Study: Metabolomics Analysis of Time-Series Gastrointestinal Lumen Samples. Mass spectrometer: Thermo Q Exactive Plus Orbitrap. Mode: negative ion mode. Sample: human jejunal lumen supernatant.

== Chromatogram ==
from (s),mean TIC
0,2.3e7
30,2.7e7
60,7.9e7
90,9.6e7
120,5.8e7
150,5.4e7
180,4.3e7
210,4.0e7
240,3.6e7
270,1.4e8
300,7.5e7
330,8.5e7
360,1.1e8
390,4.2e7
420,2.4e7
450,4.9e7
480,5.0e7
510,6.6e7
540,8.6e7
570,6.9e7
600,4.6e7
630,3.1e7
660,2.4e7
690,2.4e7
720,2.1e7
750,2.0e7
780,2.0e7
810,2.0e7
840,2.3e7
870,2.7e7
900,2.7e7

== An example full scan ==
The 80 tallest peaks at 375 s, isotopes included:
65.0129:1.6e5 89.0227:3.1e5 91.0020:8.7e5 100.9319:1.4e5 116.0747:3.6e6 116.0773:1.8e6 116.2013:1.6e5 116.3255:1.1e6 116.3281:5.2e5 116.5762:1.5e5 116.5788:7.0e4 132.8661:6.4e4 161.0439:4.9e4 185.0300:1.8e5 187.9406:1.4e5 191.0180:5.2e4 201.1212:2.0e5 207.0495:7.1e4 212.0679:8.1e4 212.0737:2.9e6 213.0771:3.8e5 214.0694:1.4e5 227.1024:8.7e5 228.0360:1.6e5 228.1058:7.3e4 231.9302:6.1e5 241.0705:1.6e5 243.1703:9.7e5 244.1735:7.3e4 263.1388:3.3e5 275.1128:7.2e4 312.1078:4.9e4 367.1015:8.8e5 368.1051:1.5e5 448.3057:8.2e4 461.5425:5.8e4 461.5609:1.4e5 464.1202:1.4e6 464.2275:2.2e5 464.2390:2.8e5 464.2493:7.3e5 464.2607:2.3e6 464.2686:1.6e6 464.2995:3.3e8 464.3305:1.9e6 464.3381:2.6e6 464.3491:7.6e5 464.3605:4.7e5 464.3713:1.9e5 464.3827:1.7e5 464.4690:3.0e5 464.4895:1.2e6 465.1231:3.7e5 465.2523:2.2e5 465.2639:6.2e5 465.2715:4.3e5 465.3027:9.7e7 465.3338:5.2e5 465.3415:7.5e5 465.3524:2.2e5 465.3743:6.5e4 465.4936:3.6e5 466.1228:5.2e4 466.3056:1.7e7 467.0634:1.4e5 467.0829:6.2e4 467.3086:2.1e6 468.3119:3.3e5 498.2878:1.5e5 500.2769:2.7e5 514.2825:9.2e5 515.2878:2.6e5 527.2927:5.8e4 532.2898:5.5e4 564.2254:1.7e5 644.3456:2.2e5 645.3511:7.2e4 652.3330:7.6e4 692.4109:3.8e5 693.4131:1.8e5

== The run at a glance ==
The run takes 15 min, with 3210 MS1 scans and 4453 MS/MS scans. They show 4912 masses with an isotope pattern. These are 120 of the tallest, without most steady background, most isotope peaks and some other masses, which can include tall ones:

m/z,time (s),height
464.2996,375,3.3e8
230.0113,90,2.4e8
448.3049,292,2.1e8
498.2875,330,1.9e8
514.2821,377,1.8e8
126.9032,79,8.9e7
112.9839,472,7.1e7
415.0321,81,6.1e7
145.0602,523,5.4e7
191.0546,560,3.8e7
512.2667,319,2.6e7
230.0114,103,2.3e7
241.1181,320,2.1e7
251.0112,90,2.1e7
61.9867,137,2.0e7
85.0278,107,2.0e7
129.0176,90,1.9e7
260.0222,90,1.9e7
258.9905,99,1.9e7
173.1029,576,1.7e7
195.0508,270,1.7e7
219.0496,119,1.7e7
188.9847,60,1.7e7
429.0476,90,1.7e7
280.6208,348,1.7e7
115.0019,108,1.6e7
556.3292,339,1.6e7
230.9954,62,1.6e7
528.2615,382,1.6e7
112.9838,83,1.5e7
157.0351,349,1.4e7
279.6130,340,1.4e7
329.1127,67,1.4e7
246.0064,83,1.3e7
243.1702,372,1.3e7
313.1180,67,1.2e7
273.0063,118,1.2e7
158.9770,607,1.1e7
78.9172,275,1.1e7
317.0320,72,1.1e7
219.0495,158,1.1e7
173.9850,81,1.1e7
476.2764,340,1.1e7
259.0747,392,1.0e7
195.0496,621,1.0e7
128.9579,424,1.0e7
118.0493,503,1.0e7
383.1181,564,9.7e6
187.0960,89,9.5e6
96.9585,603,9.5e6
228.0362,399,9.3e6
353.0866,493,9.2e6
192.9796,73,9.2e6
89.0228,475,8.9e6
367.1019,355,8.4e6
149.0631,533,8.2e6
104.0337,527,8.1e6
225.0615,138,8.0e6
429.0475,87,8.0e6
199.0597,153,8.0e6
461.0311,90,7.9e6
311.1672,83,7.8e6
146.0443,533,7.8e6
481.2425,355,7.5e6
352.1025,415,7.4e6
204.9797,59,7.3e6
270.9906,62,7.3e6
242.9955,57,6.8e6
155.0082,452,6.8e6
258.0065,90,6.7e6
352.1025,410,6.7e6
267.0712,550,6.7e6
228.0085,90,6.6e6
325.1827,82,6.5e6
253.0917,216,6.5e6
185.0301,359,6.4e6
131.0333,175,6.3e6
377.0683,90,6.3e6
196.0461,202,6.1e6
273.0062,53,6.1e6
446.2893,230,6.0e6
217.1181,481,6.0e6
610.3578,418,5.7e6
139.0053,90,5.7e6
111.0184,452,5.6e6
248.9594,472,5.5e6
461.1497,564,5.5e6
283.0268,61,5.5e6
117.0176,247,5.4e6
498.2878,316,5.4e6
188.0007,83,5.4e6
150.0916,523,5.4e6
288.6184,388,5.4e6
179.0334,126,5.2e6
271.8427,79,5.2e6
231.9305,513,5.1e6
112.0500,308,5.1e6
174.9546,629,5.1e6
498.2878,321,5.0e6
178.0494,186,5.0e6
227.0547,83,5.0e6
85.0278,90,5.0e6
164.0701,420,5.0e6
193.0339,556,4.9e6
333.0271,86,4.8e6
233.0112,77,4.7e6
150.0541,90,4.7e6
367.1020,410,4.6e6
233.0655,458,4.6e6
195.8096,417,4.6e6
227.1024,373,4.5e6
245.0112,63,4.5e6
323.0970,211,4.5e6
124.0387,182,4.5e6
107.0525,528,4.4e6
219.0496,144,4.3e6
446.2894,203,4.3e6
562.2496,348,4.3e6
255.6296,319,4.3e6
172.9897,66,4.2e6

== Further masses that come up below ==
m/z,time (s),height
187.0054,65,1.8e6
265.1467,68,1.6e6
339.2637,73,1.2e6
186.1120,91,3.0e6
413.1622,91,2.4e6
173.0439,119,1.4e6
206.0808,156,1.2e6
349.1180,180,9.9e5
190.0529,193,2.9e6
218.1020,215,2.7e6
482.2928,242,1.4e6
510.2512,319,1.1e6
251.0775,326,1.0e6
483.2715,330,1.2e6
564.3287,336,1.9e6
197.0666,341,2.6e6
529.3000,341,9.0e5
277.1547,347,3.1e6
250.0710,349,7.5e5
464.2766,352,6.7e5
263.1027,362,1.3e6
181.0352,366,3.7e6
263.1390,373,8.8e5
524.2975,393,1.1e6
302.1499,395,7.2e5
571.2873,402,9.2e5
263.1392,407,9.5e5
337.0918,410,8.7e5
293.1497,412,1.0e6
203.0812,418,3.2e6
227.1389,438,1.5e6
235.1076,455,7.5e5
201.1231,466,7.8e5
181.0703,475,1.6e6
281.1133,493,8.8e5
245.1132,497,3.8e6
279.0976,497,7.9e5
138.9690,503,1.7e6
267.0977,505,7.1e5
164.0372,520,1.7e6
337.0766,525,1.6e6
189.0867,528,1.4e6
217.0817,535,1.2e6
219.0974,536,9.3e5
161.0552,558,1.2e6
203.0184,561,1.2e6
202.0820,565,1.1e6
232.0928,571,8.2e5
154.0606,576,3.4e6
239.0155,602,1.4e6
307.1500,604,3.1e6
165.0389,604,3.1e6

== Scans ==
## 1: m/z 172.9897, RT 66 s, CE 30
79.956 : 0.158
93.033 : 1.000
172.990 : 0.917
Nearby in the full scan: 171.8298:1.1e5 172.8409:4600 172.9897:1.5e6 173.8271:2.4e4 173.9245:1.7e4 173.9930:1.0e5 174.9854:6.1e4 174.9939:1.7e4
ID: C6H6O4S, seen as [M-H]-; assigned to Phenylsulfate, O=S(=O)(O)Oc1ccccc1. Estimated probability 0.91. Likely class: Organic sulfuric acids and derivatives.
Structure candidates for C6H6O4S [M-H]-, most likely first:
Phenylsulfate, O=S(=O)(O)Oc1ccccc1, p=0.91
something else, p=0.09
Peaks:
m/z 172.990 C6H5O4S- precursor
m/z 93.033 C6H5O- (loss of SO3)

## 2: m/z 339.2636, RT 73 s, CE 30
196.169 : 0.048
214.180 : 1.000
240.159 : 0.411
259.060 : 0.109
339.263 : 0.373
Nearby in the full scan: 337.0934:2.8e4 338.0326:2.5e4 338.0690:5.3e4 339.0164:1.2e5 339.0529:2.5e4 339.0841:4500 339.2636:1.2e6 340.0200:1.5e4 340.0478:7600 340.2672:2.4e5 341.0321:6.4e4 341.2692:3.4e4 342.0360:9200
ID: Likely CUDA (internal standard), O=C(O)CCCCCCCCCCCNC(=O)NC1CCCCC1 or a close isomer (C19H36N2O3, [M-H]-). Estimated probability 0.75.
Peaks:
m/z 339.263 C19H35N2O3- precursor
m/z 240.159 C13H22NO3- (loss of C6H13N)
m/z 214.180 C12H24NO2-
m/z 196.169 C12H22NO-

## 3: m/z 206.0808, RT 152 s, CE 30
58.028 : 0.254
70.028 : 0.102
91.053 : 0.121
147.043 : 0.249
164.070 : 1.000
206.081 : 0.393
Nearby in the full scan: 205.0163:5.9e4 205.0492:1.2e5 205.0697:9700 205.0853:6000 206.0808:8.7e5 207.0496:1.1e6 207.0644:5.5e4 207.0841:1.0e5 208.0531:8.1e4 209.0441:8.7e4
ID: Neutral formula C11H13NO3 ([M-H]-); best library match N-acetylphenylalanine, SMILES CC(O)=NC(Cc1ccccc1)C(=O)O. Belongs to Carboxylic acids and derivatives.
Peaks:
m/z 206.081 C11H12NO3- precursor
m/z 164.070 C9H10NO2- (loss of C2H2O)
m/z 147.043 C9H7O2- (loss of C2H5NO)
m/z 91.053 C7H7-
m/z 70.028 C3H4NO-
m/z 58.028 C2H4NO-

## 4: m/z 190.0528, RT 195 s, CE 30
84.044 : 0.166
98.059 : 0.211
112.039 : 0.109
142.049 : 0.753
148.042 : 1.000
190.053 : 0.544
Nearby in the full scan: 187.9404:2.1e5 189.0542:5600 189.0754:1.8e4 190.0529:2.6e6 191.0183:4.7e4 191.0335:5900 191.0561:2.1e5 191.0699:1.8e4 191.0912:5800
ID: C7H13NO3S, seen as [M-H]-. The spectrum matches N-acetyl-dl-methionine, CSCCC(N=C(C)O)C(=O)O (MSI level 2). Compound class: Organic acids and derivatives > Carboxylic acids and derivatives.
Peaks:
m/z 190.053 C7H12NO3S- precursor
m/z 148.042 C5H10NO2S- (loss of C2H2O)
m/z 142.049 C6H8NO3- (loss of CH4S)
m/z 112.039 C5H6NO2- (loss of C2H6OS)
m/z 98.059 C5H8NO- (loss of C2H4O2S)
m/z 84.044 C4H6NO-

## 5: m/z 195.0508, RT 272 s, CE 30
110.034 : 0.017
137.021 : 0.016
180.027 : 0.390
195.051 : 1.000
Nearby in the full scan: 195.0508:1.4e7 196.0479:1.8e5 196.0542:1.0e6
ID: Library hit: 1,7-dimethyluric acid; C7H8N4O3; [M-H]-; Cn1c(=O)[nH]c2[nH]c(=O)n(C)c2c1=O. (Imidazopyrimidines).
Peaks:
m/z 195.051 C7H7N4O3- precursor
m/z 110.034 C4H4N3O- (loss of C3H3NO2)

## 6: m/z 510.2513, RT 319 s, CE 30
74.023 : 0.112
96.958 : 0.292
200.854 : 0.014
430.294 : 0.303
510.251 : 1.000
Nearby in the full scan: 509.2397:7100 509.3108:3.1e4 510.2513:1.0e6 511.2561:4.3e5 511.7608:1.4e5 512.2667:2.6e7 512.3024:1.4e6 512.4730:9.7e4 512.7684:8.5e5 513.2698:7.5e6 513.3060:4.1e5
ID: [M-H]- of C26H41NO7S, probably CC(CCC(=O)NCC(=O)O)C1CCC2C3CC=C4CC(OS(=O)(=O)O)CCC4(C)C3CCC12C. Estimated probability 0.75. Likely class: Steroids and steroid derivatives.
Structure candidates for C26H41NO7S [M-H]-, most likely first:
CC(CCC(=O)NCC(=O)O)C1CCC2C3CC=C4CC(OS(=O)(=O)O)CCC4(C)C3CCC12C, p=0.75
something else, p=0.25
Peaks:
m/z 510.251 C26H40NO7S- precursor
m/z 430.294 C26H40NO4- (loss of SO3)
m/z 96.958 HO4S- hydrogen sulfate
m/z 74.023 C2H4NO2- glycinate

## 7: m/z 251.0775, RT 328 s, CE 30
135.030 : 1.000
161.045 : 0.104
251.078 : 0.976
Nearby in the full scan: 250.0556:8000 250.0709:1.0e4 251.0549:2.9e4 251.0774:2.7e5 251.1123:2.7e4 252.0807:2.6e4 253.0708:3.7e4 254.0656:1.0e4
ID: [M-H]- of C10H12N4O4, probably Deoxyinosine, O=c1[nH]cnc2c1ncn2C1CC(O)C(CO)O1. Estimated probability 0.77. Likely class: Purine nucleosides.
Structure candidates for C10H12N4O4 [M-H]-, most likely first:
Deoxyinosine, O=c1[nH]cnc2c1ncn2C1CC(O)C(CO)O1, p=0.77
something else, p=0.23
Peaks:
m/z 251.078 C10H11N4O4- precursor
m/z 161.045 C7H5N4O- (loss of C3H6O3)
m/z 135.030 C5H3N4O-

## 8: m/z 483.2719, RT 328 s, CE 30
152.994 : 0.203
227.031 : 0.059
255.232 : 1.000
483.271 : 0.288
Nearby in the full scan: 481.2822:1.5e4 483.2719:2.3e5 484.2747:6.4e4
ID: Tentatively the lipid LPG 16:0 (C22H45O9P, [M-H]-). Estimated probability 0.65.
Peaks:
m/z 483.271 C22H44O9P- precursor
m/z 255.232 C16H31O2-
m/z 152.994 C3H6O5P-

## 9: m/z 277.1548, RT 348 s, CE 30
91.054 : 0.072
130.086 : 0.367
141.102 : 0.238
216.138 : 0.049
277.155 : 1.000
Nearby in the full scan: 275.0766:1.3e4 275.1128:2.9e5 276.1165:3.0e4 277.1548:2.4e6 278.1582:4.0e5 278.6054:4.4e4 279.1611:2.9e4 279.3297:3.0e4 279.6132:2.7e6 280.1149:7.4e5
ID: Tentatively H-Phe-Leu-OH, CC(C)CC(NC(=O)C(N)Cc1ccccc1)C(=O)O or a related isomer (C15H22N2O3, [M-H]-). Estimated probability 0.68. Likely class: Carboxylic acids and derivatives.
Structure candidates for C15H22N2O3 [M-H]-, most likely first:
H-Phe-Leu-OH, CC(C)CC(NC(=O)C(N)Cc1ccccc1)C(=O)O, p=0.18
Phenylalanylisoleucine, CCC(C)C(NC(=O)C(N)Cc1ccccc1)C(=O)O, p=0.12
something else, p=0.70
Peaks:
m/z 277.155 C15H21N2O3- precursor
m/z 216.138 C14H18NO- (loss of CH3NO2)
m/z 141.102 C7H13N2O-
m/z 130.086 C6H12NO2-
m/z 91.054 C7H7-

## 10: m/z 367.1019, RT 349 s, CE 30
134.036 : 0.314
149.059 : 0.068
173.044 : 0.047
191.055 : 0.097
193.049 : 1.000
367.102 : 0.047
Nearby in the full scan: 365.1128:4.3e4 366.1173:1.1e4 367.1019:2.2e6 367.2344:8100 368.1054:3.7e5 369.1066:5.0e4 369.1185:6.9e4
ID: Level 2: 3-O-Feruloylquinic acid | C17H20O9 | [M-H]- | C(=CC(=O)OC1CC(O)(C(=O)O)CC(O)C1O)c1ccc(O)c(OC)c1. Belongs to Organic oxygen compounds > Organooxygen compounds.
Peaks:
m/z 367.102 C17H19O9- precursor
m/z 193.049 C10H9O4-
m/z 191.055 C7H11O6- quinate
m/z 173.044 C7H9O5-
m/z 149.059 C9H9O2-

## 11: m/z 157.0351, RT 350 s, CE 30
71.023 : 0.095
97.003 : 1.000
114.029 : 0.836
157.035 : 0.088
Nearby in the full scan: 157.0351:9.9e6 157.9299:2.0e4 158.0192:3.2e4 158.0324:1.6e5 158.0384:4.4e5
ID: [M-H]-, C4H6N4O3, NC(=O)NC1NC(=O)NC1=O, Allantoin [level 2] The isomer allantonin (NC(=O)Nc1[nH]c(=O)[nH]c1O) fits about as well. Belongs to Organoheterocyclic compounds / Azoles.
Peaks:
m/z 157.035 C4H5N4O3- precursor
m/z 114.029 C3H4N3O2- (loss of HNCO)
m/z 97.003 C3HN2O2- (loss of CH4N2O)
m/z 71.023 C2H3N2O- (loss of C2H2N2O2)

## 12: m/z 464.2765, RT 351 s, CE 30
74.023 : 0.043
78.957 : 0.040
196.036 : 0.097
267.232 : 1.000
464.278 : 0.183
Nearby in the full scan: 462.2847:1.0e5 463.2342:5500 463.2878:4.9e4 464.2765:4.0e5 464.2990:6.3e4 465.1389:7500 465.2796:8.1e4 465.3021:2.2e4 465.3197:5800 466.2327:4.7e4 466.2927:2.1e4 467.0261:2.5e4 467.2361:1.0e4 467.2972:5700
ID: lysophosphatidylethanolamine; LPE 17:1; C22H44NO7P; [M-H]-.
Peaks:
m/z 464.278 C22H43NO7P- precursor
m/z 267.232 C17H31O2-
m/z 196.036 C5H11NO5P-
m/z 78.957 O3P-
m/z 74.023 C2H4NO2-

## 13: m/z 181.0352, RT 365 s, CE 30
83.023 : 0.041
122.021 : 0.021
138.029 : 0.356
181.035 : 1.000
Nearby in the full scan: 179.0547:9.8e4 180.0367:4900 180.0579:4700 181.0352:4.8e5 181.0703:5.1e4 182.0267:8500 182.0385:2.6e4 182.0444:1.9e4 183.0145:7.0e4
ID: Tentatively 1-methyluric acid, Cn1c(=O)[nH]c2[nH]c(=O)[nH]c2c1=O (C6H6N4O3, [M-H]-). Estimated probability 0.59. Likely class: Imidazopyrimidines.
Structure candidates for C6H6N4O3 [M-H]-, most likely first:
1-methyluric acid, Cn1c(=O)[nH]c2[nH]c(=O)[nH]c2c1=O, p=0.59
9-Methyluric acid, Cn1c(=O)[nH]c2c(=O)[nH]c(=O)[nH]c21, p=0.03
something else, p=0.38
Peaks:
m/z 181.035 C6H5N4O3- precursor
m/z 138.029 C5H4N3O2- (loss of HNCO)
m/z 83.023 C3H3N2O- (loss of C3H2N2O2)

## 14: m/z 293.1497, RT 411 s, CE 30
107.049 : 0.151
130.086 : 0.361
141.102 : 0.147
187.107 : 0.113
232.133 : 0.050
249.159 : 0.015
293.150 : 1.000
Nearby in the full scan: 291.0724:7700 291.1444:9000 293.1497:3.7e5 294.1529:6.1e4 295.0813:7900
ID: Tentatively H-Tyr-Leu-OH, CC(C)CC(NC(=O)C(N)Cc1ccc(O)cc1)C(=O)O or a related isomer (C15H22N2O4, [M-H]-). Estimated probability 0.54. Likely class: Carboxylic acids and derivatives.
Peaks:
m/z 293.150 C15H21N2O4- precursor
m/z 249.159 C14H21N2O2- (loss of CO2)
m/z 232.133 C14H18NO2- (loss of CH3NO2)
m/z 187.107 C8H15N2O3-
m/z 141.102 C7H13N2O-
m/z 130.086 C6H12NO2-
m/z 107.049 C7H7O-

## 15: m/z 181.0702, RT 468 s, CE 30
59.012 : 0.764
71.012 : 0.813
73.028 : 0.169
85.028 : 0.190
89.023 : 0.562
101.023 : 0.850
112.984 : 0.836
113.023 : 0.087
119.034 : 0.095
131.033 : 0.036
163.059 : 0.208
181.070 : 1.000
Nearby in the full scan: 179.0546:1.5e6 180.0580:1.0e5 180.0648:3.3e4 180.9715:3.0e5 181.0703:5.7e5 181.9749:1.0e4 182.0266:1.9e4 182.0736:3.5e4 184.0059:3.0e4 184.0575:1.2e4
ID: C6H14O6, [M-H]-: Mannitol or an isomer (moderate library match). C(O)C(O)C(O)C(O)C(O)CO. (Organic oxygen compounds > Organooxygen compounds).
Peaks:
m/z 181.070 C6H13O6- precursor
m/z 163.059 C6H11O5- (loss of H2O)
m/z 131.033 C5H7O4-
m/z 119.034 C4H7O4- (loss of C2H6O2)
m/z 113.023 C5H5O3-
m/z 101.023 C4H5O3-
m/z 89.023 C3H5O3- (loss of C3H8O3)
m/z 85.028 C4H5O2-
m/z 73.028 C3H5O2-
m/z 71.012 C3H3O2-
m/z 59.012 C2H3O2-

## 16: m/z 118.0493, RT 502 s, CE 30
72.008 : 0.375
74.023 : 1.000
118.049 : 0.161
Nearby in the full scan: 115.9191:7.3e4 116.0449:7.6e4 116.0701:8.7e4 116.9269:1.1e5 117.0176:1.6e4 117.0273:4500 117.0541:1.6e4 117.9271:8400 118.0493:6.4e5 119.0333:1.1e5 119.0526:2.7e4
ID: C4H9NO3, seen as [M-H]-; assigned to threonine, CC(O)C(N)C(=O)O. Estimated probability 0.93. Likely class: Carboxylic acids and derivatives.
Structure candidates for C4H9NO3 [M-H]-, most likely first:
threonine, CC(O)C(N)C(=O)O, p=0.93
something else, p=0.07
Peaks:
m/z 118.049 C4H8NO3- precursor
m/z 74.023 C2H4NO2- glycinate
m/z 72.008 C2H2NO2- (loss of C2H6O)

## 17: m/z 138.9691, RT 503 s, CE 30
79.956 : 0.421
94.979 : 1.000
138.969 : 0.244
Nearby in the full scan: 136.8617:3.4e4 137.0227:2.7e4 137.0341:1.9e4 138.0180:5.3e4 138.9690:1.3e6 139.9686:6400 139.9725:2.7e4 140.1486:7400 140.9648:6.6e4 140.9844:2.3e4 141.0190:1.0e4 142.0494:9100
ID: Tentatively Sulfoacetic acid, O=C(O)CS(=O)(=O)O (C2H4O5S, [M-H]-). Estimated probability 0.66.
Structure candidates for C2H4O5S [M-H]-, most likely first:
Sulfoacetic acid, O=C(O)CS(=O)(=O)O, p=0.66
something else, p=0.34
Peaks:
m/z 138.969 C2H3O5S- precursor
m/z 94.979 CH3O3S- (loss of CO2)

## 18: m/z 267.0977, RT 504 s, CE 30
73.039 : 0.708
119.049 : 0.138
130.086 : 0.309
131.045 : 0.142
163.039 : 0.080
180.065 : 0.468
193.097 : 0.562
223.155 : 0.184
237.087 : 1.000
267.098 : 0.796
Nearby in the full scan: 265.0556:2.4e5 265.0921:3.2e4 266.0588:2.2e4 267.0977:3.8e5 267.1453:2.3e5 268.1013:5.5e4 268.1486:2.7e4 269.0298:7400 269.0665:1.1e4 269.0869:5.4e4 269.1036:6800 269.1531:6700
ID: Level 2: Ser-Tyr | C12H16N2O5 | [M-H]- | NC(CO)C(=O)NC(Cc1ccc(O)cc1)C(=O)O. Compound class: Carboxylic acids and derivatives.
Peaks:
m/z 267.098 C12H15N2O5- precursor
m/z 237.087 C11H13N2O4- (loss of CH2O)
m/z 193.097 C10H13N2O2- (loss of C2H2O3)
m/z 180.065 C9H10NO3- (loss of C3H5NO2)
m/z 163.039 C9H7O3-
m/z 131.045 C4H7N2O3-
m/z 119.049 C8H7O-
m/z 73.039 C2H5N2O-

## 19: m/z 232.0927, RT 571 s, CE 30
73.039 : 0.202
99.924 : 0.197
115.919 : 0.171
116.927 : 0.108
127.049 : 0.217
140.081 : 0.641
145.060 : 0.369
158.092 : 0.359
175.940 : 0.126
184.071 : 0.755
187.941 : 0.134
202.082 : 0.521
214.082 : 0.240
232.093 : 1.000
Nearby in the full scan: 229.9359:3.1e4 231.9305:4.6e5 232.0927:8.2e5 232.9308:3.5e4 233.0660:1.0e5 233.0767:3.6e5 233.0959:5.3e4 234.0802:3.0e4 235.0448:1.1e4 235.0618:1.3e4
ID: Tentatively Ser-Gln, NC(=O)CCC(NC(=O)C(N)CO)C(=O)O or a related isomer (C8H15N3O5, [M-H]-). Estimated probability 0.68. Likely class: Carboxylic acids and derivatives.
Peaks:
m/z 232.093 C8H14N3O5- precursor
m/z 214.082 C8H12N3O4- (loss of H2O)
m/z 202.082 C7H12N3O4- (loss of CH2O)
m/z 184.071 C7H10N3O3- (loss of CH4O2)
m/z 158.092 C6H12N3O2- (loss of C2H2O3)
m/z 145.060 C5H9N2O3- (loss of C3H5NO2)
m/z 140.081 C6H10N3O- (loss of C2H4O4)
m/z 127.049 C5H7N2O2-
m/z 73.039 C2H5N2O-

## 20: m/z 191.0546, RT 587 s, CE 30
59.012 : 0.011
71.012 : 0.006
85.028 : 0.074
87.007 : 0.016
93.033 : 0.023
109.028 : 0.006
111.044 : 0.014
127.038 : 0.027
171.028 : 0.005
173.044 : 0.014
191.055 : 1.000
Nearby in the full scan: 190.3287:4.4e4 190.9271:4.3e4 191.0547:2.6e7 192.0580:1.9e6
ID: Neutral formula C7H12O6 ([M-H]-); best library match Quinic acid, SMILES O=C(O)C1(O)CC(O)C(O)C(O)C1. Class: Organic oxygen compounds / Organooxygen compounds.
Peaks:
m/z 191.055 C7H11O6- precursor
m/z 173.044 C7H9O5- (loss of H2O)
m/z 127.038 C6H7O3- (loss of CH2O2 + H2O)
m/z 111.044 C6H7O2- (loss of CH4O4)
m/z 109.028 C6H5O2-
m/z 93.033 C6H5O-
m/z 87.007 C3H3O3-
m/z 85.028 C4H5O2-
m/z 71.012 C3H3O2-
m/z 59.012 C2H3O2- acetate or sugar cross-ring ion

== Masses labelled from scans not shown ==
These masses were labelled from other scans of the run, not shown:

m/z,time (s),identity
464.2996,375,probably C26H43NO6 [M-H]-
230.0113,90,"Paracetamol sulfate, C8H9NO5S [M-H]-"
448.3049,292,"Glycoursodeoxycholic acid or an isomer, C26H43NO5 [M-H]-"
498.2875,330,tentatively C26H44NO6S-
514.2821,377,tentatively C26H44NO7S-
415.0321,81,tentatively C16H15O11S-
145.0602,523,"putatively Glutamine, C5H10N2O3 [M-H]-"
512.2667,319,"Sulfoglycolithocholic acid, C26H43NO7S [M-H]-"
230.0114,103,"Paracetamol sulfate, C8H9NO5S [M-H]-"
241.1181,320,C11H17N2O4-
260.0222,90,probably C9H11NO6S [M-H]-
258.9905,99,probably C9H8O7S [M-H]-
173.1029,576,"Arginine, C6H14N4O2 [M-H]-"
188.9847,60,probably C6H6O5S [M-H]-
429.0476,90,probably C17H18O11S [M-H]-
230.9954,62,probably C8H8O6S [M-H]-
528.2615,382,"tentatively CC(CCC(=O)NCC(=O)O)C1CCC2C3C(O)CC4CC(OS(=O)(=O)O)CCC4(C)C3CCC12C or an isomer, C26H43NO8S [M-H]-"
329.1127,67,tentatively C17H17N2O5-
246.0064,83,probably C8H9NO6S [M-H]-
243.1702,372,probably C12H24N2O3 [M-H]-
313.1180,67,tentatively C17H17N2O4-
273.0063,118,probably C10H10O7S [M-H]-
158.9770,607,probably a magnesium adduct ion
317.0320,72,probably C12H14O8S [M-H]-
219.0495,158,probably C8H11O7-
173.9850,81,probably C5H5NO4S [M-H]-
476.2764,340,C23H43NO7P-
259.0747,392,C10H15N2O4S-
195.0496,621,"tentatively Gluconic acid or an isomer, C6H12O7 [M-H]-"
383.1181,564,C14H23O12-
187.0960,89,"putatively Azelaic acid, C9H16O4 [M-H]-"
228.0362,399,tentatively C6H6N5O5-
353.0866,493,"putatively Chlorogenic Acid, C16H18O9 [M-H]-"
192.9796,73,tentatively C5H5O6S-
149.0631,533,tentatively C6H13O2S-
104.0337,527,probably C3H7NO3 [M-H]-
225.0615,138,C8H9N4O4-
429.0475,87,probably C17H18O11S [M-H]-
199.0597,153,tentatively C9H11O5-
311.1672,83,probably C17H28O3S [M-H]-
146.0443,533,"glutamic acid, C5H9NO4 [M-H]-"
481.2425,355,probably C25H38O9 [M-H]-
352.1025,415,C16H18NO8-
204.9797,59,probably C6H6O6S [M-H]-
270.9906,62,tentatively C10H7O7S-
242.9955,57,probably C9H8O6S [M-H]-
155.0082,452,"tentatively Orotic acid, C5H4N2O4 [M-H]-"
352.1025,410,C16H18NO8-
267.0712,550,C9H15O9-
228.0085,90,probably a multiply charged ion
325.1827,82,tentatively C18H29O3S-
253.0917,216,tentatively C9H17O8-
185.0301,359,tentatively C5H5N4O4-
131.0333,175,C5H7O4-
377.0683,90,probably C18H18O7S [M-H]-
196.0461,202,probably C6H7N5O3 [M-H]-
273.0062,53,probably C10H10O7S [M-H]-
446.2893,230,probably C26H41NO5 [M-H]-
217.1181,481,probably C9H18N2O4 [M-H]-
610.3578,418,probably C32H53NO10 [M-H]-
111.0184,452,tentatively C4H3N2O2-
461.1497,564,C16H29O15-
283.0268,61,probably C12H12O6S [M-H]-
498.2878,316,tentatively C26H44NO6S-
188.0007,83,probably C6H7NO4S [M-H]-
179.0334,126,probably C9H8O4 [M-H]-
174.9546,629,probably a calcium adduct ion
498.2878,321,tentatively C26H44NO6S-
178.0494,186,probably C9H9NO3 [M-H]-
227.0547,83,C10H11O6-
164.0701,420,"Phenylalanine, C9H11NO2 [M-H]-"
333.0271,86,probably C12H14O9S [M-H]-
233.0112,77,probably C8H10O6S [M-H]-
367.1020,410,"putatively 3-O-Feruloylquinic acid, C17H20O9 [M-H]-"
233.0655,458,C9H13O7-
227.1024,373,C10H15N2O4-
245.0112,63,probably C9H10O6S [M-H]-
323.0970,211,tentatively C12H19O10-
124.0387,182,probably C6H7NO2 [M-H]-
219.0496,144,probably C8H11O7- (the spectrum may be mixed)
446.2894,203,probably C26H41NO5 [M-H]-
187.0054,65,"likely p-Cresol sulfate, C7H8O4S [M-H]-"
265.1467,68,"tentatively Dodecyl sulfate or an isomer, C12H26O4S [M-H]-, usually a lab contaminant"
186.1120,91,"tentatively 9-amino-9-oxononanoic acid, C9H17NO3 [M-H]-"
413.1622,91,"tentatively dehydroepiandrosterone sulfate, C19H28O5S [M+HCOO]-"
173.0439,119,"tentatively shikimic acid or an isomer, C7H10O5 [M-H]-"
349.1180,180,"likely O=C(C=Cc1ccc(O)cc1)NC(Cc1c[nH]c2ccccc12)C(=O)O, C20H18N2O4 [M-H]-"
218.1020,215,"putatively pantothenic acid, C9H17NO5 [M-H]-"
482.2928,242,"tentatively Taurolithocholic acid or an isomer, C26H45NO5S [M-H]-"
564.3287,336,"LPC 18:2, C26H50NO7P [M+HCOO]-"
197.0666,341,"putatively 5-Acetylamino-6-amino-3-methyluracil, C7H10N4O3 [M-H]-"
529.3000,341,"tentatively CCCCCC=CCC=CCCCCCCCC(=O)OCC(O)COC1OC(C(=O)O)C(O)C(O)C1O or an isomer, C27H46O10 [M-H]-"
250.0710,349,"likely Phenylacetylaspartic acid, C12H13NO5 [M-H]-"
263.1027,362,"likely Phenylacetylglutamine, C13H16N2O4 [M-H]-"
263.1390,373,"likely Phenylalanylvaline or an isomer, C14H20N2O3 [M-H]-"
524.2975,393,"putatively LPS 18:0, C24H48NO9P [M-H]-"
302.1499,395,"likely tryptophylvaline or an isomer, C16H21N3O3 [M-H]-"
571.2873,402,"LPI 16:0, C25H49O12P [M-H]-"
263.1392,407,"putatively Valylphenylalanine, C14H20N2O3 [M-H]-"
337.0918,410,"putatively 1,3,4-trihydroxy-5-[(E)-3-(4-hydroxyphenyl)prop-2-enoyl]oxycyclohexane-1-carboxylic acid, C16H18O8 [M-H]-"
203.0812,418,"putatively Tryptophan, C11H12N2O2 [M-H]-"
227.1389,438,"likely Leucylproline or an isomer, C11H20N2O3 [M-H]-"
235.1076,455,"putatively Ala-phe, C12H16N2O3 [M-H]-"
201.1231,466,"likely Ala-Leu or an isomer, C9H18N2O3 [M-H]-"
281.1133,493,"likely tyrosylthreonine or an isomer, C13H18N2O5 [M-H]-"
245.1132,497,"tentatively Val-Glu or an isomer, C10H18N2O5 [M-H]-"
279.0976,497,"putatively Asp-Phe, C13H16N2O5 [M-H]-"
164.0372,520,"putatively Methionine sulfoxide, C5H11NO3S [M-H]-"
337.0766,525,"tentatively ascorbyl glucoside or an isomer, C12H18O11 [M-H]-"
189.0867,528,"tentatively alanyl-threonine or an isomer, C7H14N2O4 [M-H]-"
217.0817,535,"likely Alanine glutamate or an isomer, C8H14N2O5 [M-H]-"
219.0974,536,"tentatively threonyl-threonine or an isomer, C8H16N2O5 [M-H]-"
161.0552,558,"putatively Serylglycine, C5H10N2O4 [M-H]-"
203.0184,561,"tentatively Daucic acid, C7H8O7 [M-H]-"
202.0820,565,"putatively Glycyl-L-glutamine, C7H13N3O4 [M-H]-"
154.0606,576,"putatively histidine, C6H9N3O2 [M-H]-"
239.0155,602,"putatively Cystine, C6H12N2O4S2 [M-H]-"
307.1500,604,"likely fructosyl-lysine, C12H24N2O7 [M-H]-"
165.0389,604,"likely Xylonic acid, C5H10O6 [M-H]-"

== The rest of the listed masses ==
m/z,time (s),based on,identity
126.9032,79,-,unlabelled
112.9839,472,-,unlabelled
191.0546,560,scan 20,"putatively Quinic acid, C7H12O6 [M-H]-"
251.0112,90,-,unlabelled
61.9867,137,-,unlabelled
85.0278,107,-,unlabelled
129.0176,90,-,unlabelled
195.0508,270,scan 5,"putatively 1,7-dimethyluric acid, C7H8N4O3 [M-H]-"
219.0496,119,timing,probably [M+HCOO]- of the molecule that gives 173.0439 (tentatively shikimic acid or an isomer)
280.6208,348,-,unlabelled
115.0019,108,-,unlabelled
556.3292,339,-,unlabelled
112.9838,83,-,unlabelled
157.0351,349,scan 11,"putatively Allantoin or an isomer, C4H6N4O3 [M-H]-"
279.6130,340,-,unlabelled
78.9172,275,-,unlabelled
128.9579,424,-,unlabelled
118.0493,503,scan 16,"threonine, C4H9NO3 [M-H]-"
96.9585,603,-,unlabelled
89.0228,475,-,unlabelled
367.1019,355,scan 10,"putatively 3-O-Feruloylquinic acid, C17H20O9 [M-H]-"
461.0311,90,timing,probably [2M-H]- of the molecule that gives 230.0113 (Paracetamol sulfate)
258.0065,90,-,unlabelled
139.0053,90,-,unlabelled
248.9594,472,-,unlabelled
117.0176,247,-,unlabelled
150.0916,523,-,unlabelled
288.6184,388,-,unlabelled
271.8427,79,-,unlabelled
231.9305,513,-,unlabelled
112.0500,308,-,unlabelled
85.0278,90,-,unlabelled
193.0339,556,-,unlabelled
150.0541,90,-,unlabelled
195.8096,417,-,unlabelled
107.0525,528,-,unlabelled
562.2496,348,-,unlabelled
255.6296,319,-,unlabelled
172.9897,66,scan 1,"Phenylsulfate, C6H6O4S [M-H]-"
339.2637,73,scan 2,"likely CUDA (internal standard) or an isomer, C19H36N2O3 [M-H]-, often an added standard"
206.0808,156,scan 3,"putatively N-acetylphenylalanine, C11H13NO3 [M-H]-"
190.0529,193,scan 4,"putatively N-acetyl-dl-methionine, C7H13NO3S [M-H]-"
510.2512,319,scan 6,"likely CC(CCC(=O)NCC(=O)O)C1CCC2C3CC=C4CC(OS(=O)(=O)O)CCC4(C)C3CCC12C, C26H41NO7S [M-H]-"
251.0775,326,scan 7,"likely Deoxyinosine, C10H12N4O4 [M-H]-"
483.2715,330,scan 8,"tentatively LPG 16:0, C22H45O9P [M-H]-"
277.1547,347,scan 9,"tentatively H-Phe-Leu-OH or an isomer, C15H22N2O3 [M-H]-"
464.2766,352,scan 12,"LPE 17:1, C22H44NO7P [M-H]-"
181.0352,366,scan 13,"tentatively 1-methyluric acid, C6H6N4O3 [M-H]-"
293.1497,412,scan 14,"tentatively H-Tyr-Leu-OH or an isomer, C15H22N2O4 [M-H]-"
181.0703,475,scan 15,"tentatively Mannitol or an isomer, C6H14O6 [M-H]-"
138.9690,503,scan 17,"tentatively Sulfoacetic acid, C2H4O5S [M-H]-"
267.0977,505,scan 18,"putatively Ser-Tyr, C12H16N2O5 [M-H]-"
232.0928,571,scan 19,"tentatively Ser-Gln or an isomer, C8H15N3O5 [M-H]-"

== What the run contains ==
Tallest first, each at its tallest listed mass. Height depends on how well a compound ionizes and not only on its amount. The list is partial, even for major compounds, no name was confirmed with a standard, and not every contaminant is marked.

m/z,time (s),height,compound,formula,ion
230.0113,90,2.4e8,Paracetamol sulfate,C8H9NO5S,[M-H]-
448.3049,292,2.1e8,Glycoursodeoxycholic acid or an isomer,C26H43NO5,[M-H]-
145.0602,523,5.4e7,putatively Glutamine,C5H10N2O3,[M-H]-
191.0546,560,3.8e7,putatively Quinic acid,C7H12O6,[M-H]-
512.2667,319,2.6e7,Sulfoglycolithocholic acid,C26H43NO7S,[M-H]-
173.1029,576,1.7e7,Arginine,C6H14N4O2,[M-H]-
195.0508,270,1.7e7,"putatively 1,7-dimethyluric acid",C7H8N4O3,[M-H]-
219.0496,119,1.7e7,tentatively shikimic acid or an isomer,C7H10O5,probably [M+HCOO]-
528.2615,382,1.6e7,tentatively CC(CCC(=O)NCC(=O)O)C1CCC2C3C(O)CC4CC(OS(=O)(=O)O)CCC4(C)C3CCC12C or an isomer,C26H43NO8S,[M-H]-
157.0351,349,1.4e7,putatively Allantoin or an isomer,C4H6N4O3,[M-H]-
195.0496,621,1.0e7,tentatively Gluconic acid or an isomer,C6H12O7,[M-H]-
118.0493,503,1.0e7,threonine,C4H9NO3,[M-H]-
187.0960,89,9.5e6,putatively Azelaic acid,C9H16O4,[M-H]-
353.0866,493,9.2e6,putatively Chlorogenic Acid,C16H18O9,[M-H]-
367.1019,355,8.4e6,putatively 3-O-Feruloylquinic acid,C17H20O9,[M-H]-
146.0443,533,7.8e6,glutamic acid,C5H9NO4,[M-H]-
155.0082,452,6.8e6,tentatively Orotic acid,C5H4N2O4,[M-H]-
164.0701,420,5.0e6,Phenylalanine,C9H11NO2,[M-H]-
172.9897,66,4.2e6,Phenylsulfate,C6H6O4S,[M-H]-
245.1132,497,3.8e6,tentatively Val-Glu or an isomer,C10H18N2O5,[M-H]-
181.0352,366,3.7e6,tentatively 1-methyluric acid,C6H6N4O3,[M-H]-
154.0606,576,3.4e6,putatively histidine,C6H9N3O2,[M-H]-
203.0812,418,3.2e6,putatively Tryptophan,C11H12N2O2,[M-H]-
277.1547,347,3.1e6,tentatively H-Phe-Leu-OH or an isomer,C15H22N2O3,[M-H]-
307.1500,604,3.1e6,likely fructosyl-lysine,C12H24N2O7,[M-H]-
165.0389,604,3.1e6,likely Xylonic acid,C5H10O6,[M-H]-
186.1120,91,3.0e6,tentatively 9-amino-9-oxononanoic acid,C9H17NO3,[M-H]-
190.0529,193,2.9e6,putatively N-acetyl-dl-methionine,C7H13NO3S,[M-H]-
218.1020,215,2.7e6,putatively pantothenic acid,C9H17NO5,[M-H]-
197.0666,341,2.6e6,putatively 5-Acetylamino-6-amino-3-methyluracil,C7H10N4O3,[M-H]-
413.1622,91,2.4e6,tentatively dehydroepiandrosterone sulfate,C19H28O5S,[M+HCOO]-
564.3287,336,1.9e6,LPC 18:2,C26H50NO7P,[M+HCOO]-
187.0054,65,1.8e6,likely p-Cresol sulfate,C7H8O4S,[M-H]-
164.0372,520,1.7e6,putatively Methionine sulfoxide,C5H11NO3S,[M-H]-
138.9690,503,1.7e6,tentatively Sulfoacetic acid,C2H4O5S,[M-H]-
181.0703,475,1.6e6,tentatively Mannitol or an isomer,C6H14O6,[M-H]-
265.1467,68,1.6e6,"tentatively Dodecyl sulfate or an isomer, usually a lab contaminant",C12H26O4S,[M-H]-
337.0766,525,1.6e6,tentatively ascorbyl glucoside or an isomer,C12H18O11,[M-H]-
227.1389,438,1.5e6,likely Leucylproline or an isomer,C11H20N2O3,[M-H]-
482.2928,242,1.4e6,tentatively Taurolithocholic acid or an isomer,C26H45NO5S,[M-H]-
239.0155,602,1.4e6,putatively Cystine,C6H12N2O4S2,[M-H]-
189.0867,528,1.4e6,tentatively alanyl-threonine or an isomer,C7H14N2O4,[M-H]-
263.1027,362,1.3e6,likely Phenylacetylglutamine,C13H16N2O4,[M-H]-
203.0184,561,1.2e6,tentatively Daucic acid,C7H8O7,[M-H]-
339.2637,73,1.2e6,"likely CUDA (internal standard) or an isomer, often an added standard",C19H36N2O3,[M-H]-
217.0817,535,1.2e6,likely Alanine glutamate or an isomer,C8H14N2O5,[M-H]-
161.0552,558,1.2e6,putatively Serylglycine,C5H10N2O4,[M-H]-
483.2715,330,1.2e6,tentatively LPG 16:0,C22H45O9P,[M-H]-
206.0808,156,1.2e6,putatively N-acetylphenylalanine,C11H13NO3,[M-H]-
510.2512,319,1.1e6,likely CC(CCC(=O)NCC(=O)O)C1CCC2C3CC=C4CC(OS(=O)(=O)O)CCC4(C)C3CCC12C,C26H41NO7S,[M-H]-
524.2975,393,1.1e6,putatively LPS 18:0,C24H48NO9P,[M-H]-
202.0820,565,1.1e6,putatively Glycyl-L-glutamine,C7H13N3O4,[M-H]-
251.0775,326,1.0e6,likely Deoxyinosine,C10H12N4O4,[M-H]-
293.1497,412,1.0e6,tentatively H-Tyr-Leu-OH or an isomer,C15H22N2O4,[M-H]-
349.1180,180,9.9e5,likely O=C(C=Cc1ccc(O)cc1)NC(Cc1c[nH]c2ccccc12)C(=O)O,C20H18N2O4,[M-H]-
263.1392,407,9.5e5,putatively Valylphenylalanine,C14H20N2O3,[M-H]-
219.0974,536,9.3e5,tentatively threonyl-threonine or an isomer,C8H16N2O5,[M-H]-
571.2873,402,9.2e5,LPI 16:0,C25H49O12P,[M-H]-
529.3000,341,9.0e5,tentatively CCCCCC=CCC=CCCCCCCCC(=O)OCC(O)COC1OC(C(=O)O)C(O)C(O)C1O or an isomer,C27H46O10,[M-H]-
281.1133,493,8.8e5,likely tyrosylthreonine or an isomer,C13H18N2O5,[M-H]-
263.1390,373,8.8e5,likely Phenylalanylvaline or an isomer,C14H20N2O3,[M-H]-
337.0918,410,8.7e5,"putatively 1,3,4-trihydroxy-5-[(E)-3-(4-hydroxyphenyl)prop-2-enoyl]oxycyclohexane-1-carboxylic acid",C16H18O8,[M-H]-
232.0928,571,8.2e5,tentatively Ser-Gln or an isomer,C8H15N3O5,[M-H]-
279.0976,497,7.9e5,putatively Asp-Phe,C13H16N2O5,[M-H]-
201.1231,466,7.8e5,likely Ala-Leu or an isomer,C9H18N2O3,[M-H]-
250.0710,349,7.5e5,likely Phenylacetylaspartic acid,C12H13NO5,[M-H]-
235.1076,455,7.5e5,putatively Ala-phe,C12H16N2O3,[M-H]-
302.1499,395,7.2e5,likely tryptophylvaline or an isomer,C16H21N3O3,[M-H]-
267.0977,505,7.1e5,putatively Ser-Tyr,C12H16N2O5,[M-H]-
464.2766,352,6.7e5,LPE 17:1,C22H44NO7P,[M-H]-